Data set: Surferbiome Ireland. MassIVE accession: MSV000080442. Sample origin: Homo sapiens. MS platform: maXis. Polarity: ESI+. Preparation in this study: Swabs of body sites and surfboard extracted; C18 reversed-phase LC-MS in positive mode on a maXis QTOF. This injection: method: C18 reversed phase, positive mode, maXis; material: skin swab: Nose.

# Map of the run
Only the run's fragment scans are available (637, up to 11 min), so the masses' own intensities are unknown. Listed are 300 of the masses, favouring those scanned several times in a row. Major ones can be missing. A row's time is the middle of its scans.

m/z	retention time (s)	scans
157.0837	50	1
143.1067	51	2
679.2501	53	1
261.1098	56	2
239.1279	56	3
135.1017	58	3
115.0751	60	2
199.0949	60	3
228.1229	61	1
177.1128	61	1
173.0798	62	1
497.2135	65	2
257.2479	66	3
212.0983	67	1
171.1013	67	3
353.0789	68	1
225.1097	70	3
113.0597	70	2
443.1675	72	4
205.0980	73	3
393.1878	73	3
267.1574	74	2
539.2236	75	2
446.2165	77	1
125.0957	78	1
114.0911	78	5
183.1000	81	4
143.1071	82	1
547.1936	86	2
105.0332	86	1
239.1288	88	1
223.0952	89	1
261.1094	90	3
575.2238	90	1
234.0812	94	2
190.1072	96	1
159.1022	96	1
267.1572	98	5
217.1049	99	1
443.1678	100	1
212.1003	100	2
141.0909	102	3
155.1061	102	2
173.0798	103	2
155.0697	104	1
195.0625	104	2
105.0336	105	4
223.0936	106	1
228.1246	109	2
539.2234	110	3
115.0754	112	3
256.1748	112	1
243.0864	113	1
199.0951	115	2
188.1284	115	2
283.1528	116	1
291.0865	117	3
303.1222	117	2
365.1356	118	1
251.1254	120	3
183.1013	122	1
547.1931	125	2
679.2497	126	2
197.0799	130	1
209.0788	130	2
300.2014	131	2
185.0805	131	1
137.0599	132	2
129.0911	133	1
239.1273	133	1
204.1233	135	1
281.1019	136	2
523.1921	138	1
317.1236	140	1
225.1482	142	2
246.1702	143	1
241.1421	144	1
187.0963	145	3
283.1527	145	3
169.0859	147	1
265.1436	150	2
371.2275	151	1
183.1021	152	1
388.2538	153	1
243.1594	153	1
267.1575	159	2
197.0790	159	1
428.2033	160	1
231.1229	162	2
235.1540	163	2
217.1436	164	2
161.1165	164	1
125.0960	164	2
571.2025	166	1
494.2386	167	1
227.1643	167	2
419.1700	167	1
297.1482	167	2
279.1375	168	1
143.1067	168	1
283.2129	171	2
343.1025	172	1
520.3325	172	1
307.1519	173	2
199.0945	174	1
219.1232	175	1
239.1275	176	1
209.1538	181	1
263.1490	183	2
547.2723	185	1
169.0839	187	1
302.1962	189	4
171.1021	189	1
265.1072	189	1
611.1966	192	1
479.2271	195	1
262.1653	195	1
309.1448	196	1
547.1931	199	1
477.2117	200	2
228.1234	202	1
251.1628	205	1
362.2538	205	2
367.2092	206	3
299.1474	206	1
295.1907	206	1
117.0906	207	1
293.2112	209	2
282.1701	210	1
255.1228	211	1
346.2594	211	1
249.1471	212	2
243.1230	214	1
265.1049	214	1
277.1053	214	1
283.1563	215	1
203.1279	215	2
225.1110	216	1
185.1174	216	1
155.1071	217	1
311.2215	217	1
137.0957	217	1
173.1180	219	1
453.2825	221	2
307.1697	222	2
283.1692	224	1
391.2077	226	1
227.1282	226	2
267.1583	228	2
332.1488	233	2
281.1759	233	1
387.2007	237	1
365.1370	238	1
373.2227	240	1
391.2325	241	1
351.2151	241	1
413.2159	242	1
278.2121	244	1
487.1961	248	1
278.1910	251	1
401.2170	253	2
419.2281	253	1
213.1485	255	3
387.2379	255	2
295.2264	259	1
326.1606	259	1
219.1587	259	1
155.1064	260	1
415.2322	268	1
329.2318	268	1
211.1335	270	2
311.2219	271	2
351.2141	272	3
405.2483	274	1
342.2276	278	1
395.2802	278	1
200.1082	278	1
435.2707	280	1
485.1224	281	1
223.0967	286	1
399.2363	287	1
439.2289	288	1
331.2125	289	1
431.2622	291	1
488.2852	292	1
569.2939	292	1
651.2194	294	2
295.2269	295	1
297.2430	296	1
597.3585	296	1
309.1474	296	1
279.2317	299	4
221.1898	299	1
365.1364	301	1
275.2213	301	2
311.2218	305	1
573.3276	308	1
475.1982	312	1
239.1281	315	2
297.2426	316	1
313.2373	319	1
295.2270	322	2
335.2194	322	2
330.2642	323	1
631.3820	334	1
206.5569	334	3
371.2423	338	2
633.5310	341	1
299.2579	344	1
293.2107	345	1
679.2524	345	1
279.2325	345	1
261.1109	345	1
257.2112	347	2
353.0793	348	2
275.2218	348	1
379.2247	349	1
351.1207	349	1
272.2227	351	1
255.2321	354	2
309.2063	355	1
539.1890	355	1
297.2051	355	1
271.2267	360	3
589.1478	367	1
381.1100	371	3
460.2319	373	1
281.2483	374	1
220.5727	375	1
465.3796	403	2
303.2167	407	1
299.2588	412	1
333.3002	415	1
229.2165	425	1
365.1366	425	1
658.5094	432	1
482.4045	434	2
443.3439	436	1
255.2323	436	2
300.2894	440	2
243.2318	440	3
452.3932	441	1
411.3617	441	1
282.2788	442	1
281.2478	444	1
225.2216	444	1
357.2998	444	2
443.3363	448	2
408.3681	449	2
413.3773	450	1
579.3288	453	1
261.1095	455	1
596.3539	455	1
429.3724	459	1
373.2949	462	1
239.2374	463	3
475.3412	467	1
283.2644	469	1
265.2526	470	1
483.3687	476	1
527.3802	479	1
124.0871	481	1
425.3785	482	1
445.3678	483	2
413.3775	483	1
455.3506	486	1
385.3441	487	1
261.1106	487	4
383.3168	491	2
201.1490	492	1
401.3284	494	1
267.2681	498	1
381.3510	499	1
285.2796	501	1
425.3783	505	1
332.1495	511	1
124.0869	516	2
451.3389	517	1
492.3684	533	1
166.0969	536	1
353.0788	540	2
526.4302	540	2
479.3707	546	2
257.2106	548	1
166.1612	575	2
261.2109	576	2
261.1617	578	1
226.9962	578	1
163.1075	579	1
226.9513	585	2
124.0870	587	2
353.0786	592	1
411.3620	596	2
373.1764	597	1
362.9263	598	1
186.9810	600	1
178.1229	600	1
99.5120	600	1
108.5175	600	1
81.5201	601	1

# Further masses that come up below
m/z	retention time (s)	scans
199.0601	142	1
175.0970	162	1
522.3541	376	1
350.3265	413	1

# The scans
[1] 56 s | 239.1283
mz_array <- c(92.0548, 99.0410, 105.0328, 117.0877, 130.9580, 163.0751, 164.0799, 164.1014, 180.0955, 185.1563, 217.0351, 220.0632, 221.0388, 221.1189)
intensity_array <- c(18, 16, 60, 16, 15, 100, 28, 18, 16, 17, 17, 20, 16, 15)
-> C13H19O4+; most likely C13H18O4 as [M+H]+. No structure assigned. Some main peaks are unassigned, so the spectrum may be mixed.

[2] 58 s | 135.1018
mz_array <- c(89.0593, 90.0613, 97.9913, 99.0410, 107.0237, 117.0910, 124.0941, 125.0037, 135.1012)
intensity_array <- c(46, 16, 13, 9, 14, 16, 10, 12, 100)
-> C6H15O3+; most likely C6H14O3 as [M+H]+. No structure assigned.

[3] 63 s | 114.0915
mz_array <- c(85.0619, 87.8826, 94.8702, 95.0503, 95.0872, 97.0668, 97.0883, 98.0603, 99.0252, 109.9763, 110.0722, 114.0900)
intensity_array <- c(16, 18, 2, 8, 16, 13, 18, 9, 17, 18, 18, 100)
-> C6H12NO+; most likely C6H11NO as [M+H]+. No structure assigned.

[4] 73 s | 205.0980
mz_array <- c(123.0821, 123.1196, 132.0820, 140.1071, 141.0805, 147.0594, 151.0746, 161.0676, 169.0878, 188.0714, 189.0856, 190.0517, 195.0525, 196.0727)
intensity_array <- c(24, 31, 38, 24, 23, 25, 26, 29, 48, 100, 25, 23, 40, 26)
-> C11H13N2O2+; most likely C11H12N2O2 as [M+H]+. No structure assigned. Some main peaks are unassigned, so the spectrum may be mixed.

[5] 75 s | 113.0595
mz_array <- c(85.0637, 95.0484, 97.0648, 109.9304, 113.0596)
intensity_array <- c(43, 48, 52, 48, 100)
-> C6H9O2+; most likely C6H8O2 as [M+H]+. No structure assigned.

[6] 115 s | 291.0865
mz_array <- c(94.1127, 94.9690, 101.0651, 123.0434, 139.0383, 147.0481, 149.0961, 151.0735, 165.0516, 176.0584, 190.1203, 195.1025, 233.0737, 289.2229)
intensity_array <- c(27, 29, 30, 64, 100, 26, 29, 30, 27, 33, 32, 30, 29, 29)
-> C15H15O6+; most likely C15H14O6 as [M+H]+. No structure assigned. Some main peaks are unassigned, so the spectrum may be mixed.

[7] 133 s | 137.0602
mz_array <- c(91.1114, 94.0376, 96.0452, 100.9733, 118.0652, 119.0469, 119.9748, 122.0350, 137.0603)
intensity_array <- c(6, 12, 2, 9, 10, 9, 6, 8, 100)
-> C8H9O2+; most likely C8H8O2 as [M+H]+. No structure assigned.

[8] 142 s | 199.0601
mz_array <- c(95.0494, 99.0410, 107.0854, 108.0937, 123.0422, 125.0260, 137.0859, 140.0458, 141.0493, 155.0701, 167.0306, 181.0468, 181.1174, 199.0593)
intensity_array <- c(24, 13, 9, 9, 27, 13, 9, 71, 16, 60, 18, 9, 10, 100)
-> Tentatively Syringic acid, COc1cc(C(=O)O)cc(OC)c1O (C9H10O5, [M+H]+).

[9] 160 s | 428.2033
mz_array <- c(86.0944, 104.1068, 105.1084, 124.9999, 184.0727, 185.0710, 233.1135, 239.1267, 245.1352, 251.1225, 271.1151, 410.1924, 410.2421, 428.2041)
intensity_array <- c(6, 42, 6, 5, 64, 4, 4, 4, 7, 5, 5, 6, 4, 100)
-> Tentatively the lipid LPC 9:1;O2 (C17H34NO9P, [M+H]+). A better scan would help confirm this. Estimated probability 0.70.
Fragment ions: 428.2041 C17H35NO9P+ (precursor) | 410.1924 C17H33NO8P+ loss of H2O | 184.0727 C5H15NO4P+ | 124.9999 C2H6O4P+ | 104.1068 C5H14NO+

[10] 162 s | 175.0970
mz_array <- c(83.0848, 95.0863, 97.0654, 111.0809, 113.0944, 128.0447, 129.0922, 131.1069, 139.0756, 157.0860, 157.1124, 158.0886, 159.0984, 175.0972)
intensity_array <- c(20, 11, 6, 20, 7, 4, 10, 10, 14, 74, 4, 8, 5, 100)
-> Tentatively Suberic acid, O=C(O)CCCCCCC(=O)O (C8H14O4, [M+H]+). Estimated probability 0.57.
Fragment ions: 175.0972 C8H15O4+ (precursor) | 157.0860 C8H13O3+ loss of H2O | 139.0756 C8H11O2+ loss of 2 H2O | 131.1069 C7H15O2+ loss of CO2 | 111.0809 C7H11O+ loss of CH2O2 + H2O | 97.0654 C6H9O+ loss of C2H6O3 | 95.0863 C7H11+ loss of CH4O4 | 83.0848 C6H11+ loss of C2H4O4
Possible structures for C8H14O4 [M+H]+ (probability): 57% Suberic acid, O=C(O)CCCCCCC(=O)O | 43% none of these

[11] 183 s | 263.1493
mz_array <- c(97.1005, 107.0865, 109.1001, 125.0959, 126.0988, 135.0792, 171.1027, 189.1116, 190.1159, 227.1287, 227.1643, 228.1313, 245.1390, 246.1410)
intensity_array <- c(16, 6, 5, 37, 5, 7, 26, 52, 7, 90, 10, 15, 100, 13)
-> Likely the lipid MG 9:1;O2 (C12H22O6, [M+H]+). Estimated probability 0.75.
Fragment ions: 245.1390 C12H21O5+ loss of H2O | 227.1287 C12H19O4+ loss of 2 H2O | 189.1116 C9H17O4+ loss of C3H6O2 | 171.1027 C9H15O3+ loss of C3H8O3 | 125.0959 C8H13O+ | 107.0865 C8H11+ | 97.1005 C7H13+

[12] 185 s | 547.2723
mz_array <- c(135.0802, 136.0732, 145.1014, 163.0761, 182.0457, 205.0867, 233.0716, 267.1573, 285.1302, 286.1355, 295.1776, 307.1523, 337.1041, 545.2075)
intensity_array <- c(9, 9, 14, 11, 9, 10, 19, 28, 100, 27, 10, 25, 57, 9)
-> Appears at about the same time as scan 11, and the two masses fit one molecule, C12H22O6, as [M+H]+ there and [2M+Na]+ here. Likely the lipid MG 9:1;O2 (C12H22O6, [2M+Na]+). This ion alone may not settle the call. Estimated probability 0.71.
Fragment ions: 307.1523 C15H24NaO5+ | 285.1302 C12H22NaO6+ | 205.0867 C12H13O3+ | 163.0761 C10H11O2+ | 145.1014 C11H13+ | 135.0802 C9H11O+

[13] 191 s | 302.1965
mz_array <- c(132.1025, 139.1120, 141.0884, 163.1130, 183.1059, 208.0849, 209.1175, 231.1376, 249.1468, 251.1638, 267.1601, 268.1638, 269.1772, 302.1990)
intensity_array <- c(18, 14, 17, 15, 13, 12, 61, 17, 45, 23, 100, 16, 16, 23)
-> C15H28NO5+; most likely C15H24O5 as [M+NH4]+. No structure assigned. Estimated probability 1.00.
Fragment ions: 302.1990 C15H28NO5+ (precursor) | 267.1601 C15H23O4+ loss of H2O + NH3 | 231.1376 C15H19O2+ | 209.1175 C12H17O3+ | 139.1120 C9H15O+
Possible structures for C15H24O5 [M+NH4]+ (probability): 16% Dihydroartemisinin, CC1CCC2C(C)C(O)OC3OC4(C)CCC1C32OO4 | 7% CC1CCC2C(C)(O)COC3OC4(C)CCC1C32OO4 | 77% none of these

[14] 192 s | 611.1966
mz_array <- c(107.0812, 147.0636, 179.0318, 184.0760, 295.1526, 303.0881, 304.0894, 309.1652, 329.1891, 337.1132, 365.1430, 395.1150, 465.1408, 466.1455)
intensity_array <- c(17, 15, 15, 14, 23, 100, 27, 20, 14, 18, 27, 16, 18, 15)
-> [M+H]+ of C28H34O15; a weak lead is Hesperidin, COc1ccc(C2CC(=O)c3c(O)cc(OC4OC(COC5OC(C)C(O)C(O)C5O)C(O)C(O)C4O)cc3O2)cc1O or something close to it. Estimated probability 0.52.
Fragment ions: 466.1455 C22H26O11+• | 465.1408 C22H25O11+ | 365.1430 C15H25O10+ | 337.1132 C13H21O10+ | 329.1891 C24H25O+ | 309.1652 C24H21+ | 303.0881 C16H15O6+ | 295.1526 C16H23O5+

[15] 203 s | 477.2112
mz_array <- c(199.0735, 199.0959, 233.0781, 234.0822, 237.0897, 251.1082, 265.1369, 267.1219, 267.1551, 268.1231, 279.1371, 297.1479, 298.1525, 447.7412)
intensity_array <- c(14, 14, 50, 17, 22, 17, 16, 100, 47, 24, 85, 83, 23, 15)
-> C25H33O9+; most likely C25H32O9 as [M+H]+. No structure assigned. Estimated probability 0.95.
Fragment ions: 297.1479 C19H21O3+ | 279.1371 C19H19O2+ | 267.1219 C14H19O5+ | 251.1082 C17H15O2+ | 237.0897 C16H13O2+ | 199.0959 C10H15O4+

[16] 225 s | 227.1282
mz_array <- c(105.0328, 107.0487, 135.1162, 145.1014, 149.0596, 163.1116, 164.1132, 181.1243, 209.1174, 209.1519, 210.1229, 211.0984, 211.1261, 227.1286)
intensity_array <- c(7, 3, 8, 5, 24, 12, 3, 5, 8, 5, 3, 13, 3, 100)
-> C12H19O4+; most likely C12H18O4 as [M+H]+. No structure assigned. Estimated probability 0.87.
Fragment ions: 227.1286 C12H19O4+ (precursor) | 209.1174 C12H17O3+ loss of H2O | 163.1116 C11H15O+ loss of CH2O2 + H2O | 149.0596 C9H9O2+ | 145.1014 C11H13+ | 135.1162 C10H15+ loss of C2H4O4 | 107.0487 C7H7O+ | 105.0328 C7H5O+

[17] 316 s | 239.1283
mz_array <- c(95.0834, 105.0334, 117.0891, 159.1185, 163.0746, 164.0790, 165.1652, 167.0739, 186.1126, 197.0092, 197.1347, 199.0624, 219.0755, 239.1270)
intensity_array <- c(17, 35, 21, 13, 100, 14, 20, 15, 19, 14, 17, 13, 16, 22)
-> C13H19O4+; most likely C13H18O4 as [M+H]+. No structure assigned. Some main peaks are unassigned, so the spectrum may be mixed.

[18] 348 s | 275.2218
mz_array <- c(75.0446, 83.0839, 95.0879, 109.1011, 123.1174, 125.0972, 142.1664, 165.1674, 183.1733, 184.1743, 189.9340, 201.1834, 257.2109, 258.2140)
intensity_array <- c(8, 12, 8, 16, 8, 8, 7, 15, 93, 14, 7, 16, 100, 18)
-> Tentatively the lipid MG 12:0 (C15H30O4, [M+H]+). A better scan would help confirm this. Estimated probability 0.52.
Fragment ions: 257.2109 C15H29O3+ loss of H2O | 183.1733 C12H23O+ loss of C3H8O3 | 123.1174 C9H15+ | 109.1011 C8H13+ | 75.0446 C3H7O2+

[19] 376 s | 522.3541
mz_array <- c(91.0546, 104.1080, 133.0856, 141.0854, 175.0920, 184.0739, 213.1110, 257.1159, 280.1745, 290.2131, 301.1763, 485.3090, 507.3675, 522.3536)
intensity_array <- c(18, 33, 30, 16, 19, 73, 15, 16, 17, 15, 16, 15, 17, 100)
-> LPC 18:1, C26H52NO7P, [M+H]+; lysophosphatidylcholine by its class-specific fragments. Double-bond position and branching are not determined.
Fragment ions: 522.3536 C26H53NO7P+ (precursor) | 301.1763 C12H30O6P+ | 213.1110 C11H17O4+ | 184.0739 C5H15NO4P+ | 104.1080 C5H14NO+ | 91.0546 C7H7+

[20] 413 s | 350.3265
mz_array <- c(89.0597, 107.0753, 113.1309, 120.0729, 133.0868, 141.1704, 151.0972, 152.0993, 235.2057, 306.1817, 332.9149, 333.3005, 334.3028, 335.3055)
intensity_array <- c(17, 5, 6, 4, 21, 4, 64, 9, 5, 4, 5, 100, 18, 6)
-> [M+NH4]+ of C19H40O4; a weak lead is 2-[2-(2-tridecoxyethoxy)ethoxy]ethanol, CCCCCCCCCCCCCOCCOCCOCCO or something close to it. A better scan would help confirm this. Estimated probability 0.66.
Fragment ions: 333.3005 C19H41O4+ loss of NH3 | 151.0972 C6H15O4+

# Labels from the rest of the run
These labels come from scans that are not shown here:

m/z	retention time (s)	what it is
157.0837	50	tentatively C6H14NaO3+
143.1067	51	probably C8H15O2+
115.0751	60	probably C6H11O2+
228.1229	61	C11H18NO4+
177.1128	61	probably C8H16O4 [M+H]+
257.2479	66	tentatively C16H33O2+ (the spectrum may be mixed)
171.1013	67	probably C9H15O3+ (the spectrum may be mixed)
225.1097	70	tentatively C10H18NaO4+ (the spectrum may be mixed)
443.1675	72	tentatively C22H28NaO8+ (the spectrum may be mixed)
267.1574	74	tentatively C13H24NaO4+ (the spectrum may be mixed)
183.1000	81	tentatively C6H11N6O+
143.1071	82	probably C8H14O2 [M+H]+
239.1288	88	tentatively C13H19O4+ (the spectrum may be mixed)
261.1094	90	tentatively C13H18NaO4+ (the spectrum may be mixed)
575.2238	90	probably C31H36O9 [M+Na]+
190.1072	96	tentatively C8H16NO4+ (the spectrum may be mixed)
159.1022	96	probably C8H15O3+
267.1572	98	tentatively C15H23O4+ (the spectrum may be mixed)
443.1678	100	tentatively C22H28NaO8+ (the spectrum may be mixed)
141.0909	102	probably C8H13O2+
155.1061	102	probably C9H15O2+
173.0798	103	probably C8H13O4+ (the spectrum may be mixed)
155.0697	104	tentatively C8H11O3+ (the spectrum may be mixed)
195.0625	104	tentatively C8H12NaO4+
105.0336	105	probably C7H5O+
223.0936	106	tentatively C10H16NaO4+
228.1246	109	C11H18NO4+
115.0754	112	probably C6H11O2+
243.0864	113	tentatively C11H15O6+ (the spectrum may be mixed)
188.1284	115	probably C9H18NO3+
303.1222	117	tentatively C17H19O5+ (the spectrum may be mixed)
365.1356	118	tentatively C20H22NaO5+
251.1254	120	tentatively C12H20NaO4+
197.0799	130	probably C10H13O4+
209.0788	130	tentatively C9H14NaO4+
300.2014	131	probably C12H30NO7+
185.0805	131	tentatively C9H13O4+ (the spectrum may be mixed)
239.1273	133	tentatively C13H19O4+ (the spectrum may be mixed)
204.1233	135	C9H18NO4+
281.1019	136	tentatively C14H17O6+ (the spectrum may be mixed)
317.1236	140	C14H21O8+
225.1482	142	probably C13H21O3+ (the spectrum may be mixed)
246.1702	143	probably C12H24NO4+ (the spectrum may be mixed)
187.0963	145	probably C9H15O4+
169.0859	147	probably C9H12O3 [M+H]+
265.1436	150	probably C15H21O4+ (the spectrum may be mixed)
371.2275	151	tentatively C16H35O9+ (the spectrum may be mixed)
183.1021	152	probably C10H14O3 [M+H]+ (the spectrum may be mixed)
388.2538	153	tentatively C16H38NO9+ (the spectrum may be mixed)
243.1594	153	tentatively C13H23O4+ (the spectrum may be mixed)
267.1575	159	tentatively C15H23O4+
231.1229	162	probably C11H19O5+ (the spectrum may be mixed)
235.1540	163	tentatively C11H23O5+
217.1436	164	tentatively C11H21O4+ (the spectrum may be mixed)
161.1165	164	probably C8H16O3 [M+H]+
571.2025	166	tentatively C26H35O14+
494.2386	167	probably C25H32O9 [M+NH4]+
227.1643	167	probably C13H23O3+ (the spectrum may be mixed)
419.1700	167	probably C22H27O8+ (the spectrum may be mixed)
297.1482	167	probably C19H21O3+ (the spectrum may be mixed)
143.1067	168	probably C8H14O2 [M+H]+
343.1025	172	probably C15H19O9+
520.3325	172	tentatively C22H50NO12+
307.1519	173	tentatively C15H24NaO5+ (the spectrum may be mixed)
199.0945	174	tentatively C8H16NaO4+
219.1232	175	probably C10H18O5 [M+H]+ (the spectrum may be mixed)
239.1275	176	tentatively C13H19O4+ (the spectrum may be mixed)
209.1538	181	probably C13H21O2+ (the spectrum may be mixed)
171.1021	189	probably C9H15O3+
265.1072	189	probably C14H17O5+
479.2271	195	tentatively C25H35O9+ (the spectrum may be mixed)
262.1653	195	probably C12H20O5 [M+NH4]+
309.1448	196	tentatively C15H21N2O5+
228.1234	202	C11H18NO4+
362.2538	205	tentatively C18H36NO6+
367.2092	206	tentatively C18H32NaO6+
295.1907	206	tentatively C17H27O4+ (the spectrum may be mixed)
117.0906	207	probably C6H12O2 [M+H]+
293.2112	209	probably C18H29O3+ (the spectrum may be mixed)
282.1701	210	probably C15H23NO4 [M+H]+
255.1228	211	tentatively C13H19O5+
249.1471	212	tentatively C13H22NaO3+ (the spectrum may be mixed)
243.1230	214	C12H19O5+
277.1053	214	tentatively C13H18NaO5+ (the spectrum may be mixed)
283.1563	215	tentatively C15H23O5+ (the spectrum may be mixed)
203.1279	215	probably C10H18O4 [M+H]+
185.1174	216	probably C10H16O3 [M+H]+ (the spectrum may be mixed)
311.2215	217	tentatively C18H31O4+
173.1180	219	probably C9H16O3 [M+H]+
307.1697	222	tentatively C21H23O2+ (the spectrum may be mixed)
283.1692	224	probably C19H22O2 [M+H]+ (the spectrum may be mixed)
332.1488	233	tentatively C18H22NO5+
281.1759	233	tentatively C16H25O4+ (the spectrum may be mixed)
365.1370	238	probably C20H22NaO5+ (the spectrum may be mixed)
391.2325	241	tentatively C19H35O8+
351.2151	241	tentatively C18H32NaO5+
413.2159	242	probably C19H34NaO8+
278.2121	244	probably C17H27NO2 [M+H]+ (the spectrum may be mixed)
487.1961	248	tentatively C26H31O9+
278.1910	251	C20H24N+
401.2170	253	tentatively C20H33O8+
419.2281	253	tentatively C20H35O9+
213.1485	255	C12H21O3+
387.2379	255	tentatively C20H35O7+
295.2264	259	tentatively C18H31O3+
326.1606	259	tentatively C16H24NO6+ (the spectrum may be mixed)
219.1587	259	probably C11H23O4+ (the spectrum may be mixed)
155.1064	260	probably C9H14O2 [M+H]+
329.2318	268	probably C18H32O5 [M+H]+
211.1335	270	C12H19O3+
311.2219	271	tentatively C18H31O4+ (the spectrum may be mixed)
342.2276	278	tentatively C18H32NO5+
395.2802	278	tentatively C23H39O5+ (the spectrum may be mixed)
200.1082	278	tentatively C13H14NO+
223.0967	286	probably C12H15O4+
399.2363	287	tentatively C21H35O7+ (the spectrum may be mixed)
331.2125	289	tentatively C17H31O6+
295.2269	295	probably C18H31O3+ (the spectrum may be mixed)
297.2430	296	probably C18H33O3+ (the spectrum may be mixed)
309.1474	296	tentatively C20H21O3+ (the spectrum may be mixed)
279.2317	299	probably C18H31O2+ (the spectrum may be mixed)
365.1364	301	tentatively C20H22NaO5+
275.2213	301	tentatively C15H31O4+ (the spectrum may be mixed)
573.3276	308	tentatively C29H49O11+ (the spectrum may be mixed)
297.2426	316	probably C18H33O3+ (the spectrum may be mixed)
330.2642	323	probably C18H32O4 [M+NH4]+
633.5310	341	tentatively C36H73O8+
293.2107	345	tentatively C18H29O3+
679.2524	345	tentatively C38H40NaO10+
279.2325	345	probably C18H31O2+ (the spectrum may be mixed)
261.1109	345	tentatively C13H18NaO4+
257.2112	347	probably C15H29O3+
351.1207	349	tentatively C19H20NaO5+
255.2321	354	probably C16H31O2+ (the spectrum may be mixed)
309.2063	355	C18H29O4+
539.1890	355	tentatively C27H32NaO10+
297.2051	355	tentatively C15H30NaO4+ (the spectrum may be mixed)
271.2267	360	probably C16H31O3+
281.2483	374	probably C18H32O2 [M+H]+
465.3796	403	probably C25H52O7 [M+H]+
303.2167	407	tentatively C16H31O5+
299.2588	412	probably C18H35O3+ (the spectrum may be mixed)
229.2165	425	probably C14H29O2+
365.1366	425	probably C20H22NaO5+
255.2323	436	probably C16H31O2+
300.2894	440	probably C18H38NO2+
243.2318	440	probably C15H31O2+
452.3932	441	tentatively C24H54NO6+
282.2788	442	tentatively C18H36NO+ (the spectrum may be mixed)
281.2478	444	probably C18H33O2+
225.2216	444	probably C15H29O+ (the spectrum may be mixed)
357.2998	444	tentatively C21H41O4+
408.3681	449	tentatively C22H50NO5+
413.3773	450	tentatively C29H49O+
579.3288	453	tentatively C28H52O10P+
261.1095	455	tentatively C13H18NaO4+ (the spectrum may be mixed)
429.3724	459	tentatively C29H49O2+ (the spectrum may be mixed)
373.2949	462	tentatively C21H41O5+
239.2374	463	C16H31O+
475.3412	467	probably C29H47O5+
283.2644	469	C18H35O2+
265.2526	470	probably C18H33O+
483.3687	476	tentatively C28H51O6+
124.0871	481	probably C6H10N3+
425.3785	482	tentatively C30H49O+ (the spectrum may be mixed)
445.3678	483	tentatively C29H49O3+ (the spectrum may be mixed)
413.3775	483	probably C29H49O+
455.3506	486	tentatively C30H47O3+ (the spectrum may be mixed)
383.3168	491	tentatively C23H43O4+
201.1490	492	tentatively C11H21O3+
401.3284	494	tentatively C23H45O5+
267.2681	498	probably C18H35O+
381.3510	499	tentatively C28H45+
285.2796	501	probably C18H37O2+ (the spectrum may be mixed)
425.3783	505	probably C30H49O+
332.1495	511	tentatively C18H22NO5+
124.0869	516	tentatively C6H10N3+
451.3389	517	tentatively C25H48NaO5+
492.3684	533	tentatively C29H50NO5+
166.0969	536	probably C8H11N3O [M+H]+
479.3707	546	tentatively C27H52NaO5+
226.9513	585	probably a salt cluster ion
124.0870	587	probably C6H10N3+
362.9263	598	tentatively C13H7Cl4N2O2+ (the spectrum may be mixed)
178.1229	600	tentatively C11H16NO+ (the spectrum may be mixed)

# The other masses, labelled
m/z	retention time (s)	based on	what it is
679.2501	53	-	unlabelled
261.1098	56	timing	probably [M+Na]+ of the molecule that gives 239.1279 (C13H18O4)
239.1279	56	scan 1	probably C13H18O4 [M+H]+ (the spectrum may be mixed)
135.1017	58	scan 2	probably C6H14O3 [M+H]+
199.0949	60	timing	probably [M+Na]+ of the molecule that gives 177.1128 (C8H16O4)
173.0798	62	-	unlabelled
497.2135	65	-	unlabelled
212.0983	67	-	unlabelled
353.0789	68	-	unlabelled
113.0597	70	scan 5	probably C6H8O2 [M+H]+
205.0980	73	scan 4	probably C11H12N2O2 [M+H]+ (the spectrum may be mixed)
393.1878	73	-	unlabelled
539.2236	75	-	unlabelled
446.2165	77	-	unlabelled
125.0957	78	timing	probably [M+H-H2O]+ of the molecule that gives 143.1071 (C8H14O2)
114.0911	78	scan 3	probably C6H11NO [M+H]+
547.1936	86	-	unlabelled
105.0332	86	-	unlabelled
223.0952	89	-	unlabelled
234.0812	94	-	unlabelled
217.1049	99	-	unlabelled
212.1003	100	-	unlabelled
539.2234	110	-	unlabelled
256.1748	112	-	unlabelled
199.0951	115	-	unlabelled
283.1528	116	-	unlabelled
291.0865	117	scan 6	probably C15H14O6 [M+H]+ (the spectrum may be mixed)
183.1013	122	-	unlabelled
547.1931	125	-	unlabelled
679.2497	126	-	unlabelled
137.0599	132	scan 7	probably C8H8O2 [M+H]+
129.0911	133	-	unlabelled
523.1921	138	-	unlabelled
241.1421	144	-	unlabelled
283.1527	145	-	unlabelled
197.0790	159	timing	probably [M+Na]+ of the molecule that gives 175.0970 (tentatively Suberic acid)
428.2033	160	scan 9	tentatively LPC 9:1;O2, C17H34NO9P [M+H]+
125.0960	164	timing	probably [M+H-2H2O]+ of the molecule that gives 161.1165 (C8H16O3)
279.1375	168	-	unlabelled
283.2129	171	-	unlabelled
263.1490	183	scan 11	likely MG 9:1;O2, C12H22O6 [M+H]+
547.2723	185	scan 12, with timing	probably [2M+Na]+ of the molecule that gives 263.1490 (likely MG 9:1;O2)
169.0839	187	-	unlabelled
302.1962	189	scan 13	probably C15H24O5 [M+NH4]+
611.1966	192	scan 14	tentatively Hesperidin or an isomer, C28H34O15 [M+H]+
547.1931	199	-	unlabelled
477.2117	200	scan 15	probably C25H32O9 [M+H]+
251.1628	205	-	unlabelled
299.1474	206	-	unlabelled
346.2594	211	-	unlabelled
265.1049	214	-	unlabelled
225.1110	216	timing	probably [M+Na]+ of the molecule that gives 203.1279 (C10H18O4)
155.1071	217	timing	probably [M+H-H2O]+ of the molecule that gives 173.1180 (C9H16O3)
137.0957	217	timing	probably [M+H-2H2O]+ of the molecule that gives 173.1180 (C9H16O3)
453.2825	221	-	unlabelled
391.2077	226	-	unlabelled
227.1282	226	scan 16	probably C12H18O4 [M+H]+
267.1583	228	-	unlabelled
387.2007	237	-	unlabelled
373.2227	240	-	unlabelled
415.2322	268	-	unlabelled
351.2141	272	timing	probably [M+Na]+ of the molecule that gives 329.2318 (C18H32O5)
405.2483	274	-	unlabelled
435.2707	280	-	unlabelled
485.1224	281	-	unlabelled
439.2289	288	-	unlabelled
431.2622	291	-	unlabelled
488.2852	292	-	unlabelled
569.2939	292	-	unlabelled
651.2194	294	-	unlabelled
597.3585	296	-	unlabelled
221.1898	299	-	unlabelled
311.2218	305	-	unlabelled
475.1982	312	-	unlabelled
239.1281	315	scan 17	probably C13H18O4 [M+H]+ (the spectrum may be mixed)
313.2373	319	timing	probably [M+H]+ of the molecule that gives 330.2642 (C18H32O4)
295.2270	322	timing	probably [M+H-H2O]+ of the molecule that gives 330.2642 (C18H32O4)
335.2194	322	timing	probably [M+Na]+ of the molecule that gives 330.2642 (C18H32O4)
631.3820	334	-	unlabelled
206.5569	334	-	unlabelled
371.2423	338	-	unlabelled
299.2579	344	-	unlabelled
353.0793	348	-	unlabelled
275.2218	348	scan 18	tentatively MG 12:0, C15H30O4 [M+H]+
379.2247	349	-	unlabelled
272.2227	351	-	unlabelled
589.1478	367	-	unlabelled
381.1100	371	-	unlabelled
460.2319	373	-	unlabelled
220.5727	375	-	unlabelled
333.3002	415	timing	probably [M+H]+ of the molecule that gives 350.3265 (tentatively 2-[2-(2-tridecoxyethoxy)ethoxy]ethanol or an isomer), usually a lab contaminant
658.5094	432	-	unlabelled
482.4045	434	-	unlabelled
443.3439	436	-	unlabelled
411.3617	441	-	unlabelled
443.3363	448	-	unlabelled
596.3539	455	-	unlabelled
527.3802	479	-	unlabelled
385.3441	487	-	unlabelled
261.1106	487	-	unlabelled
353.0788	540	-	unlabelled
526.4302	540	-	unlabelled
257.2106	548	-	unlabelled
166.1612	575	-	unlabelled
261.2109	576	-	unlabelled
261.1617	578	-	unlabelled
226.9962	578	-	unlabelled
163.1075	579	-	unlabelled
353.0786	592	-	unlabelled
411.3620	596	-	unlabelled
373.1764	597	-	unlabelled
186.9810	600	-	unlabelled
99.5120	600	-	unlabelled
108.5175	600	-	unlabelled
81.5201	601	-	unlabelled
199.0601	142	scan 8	tentatively Syringic acid, C9H10O5 [M+H]+
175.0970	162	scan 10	tentatively Suberic acid, C8H14O4 [M+H]+
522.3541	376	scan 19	LPC 18:1, C26H52NO7P [M+H]+
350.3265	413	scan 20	tentatively 2-[2-(2-tridecoxyethoxy)ethoxy]ethanol or an isomer, C19H40O4 [M+NH4]+, usually a lab contaminant

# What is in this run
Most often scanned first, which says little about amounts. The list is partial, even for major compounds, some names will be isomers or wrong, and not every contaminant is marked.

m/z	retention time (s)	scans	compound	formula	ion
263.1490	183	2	likely MG 9:1;O2	C12H22O6	[M+H]+
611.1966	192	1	tentatively Hesperidin or an isomer	C28H34O15	[M+H]+
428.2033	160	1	tentatively LPC 9:1;O2	C17H34NO9P	[M+H]+
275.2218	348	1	tentatively MG 12:0	C15H30O4	[M+H]+
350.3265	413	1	tentatively 2-[2-(2-tridecoxyethoxy)ethoxy]ethanol or an isomer, usually a lab contaminant	C19H40O4	[M+NH4]+
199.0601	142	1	tentatively Syringic acid	C9H10O5	[M+H]+
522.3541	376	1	LPC 18:1	C26H52NO7P	[M+H]+
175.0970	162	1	tentatively Suberic acid	C8H14O4	[M+H]+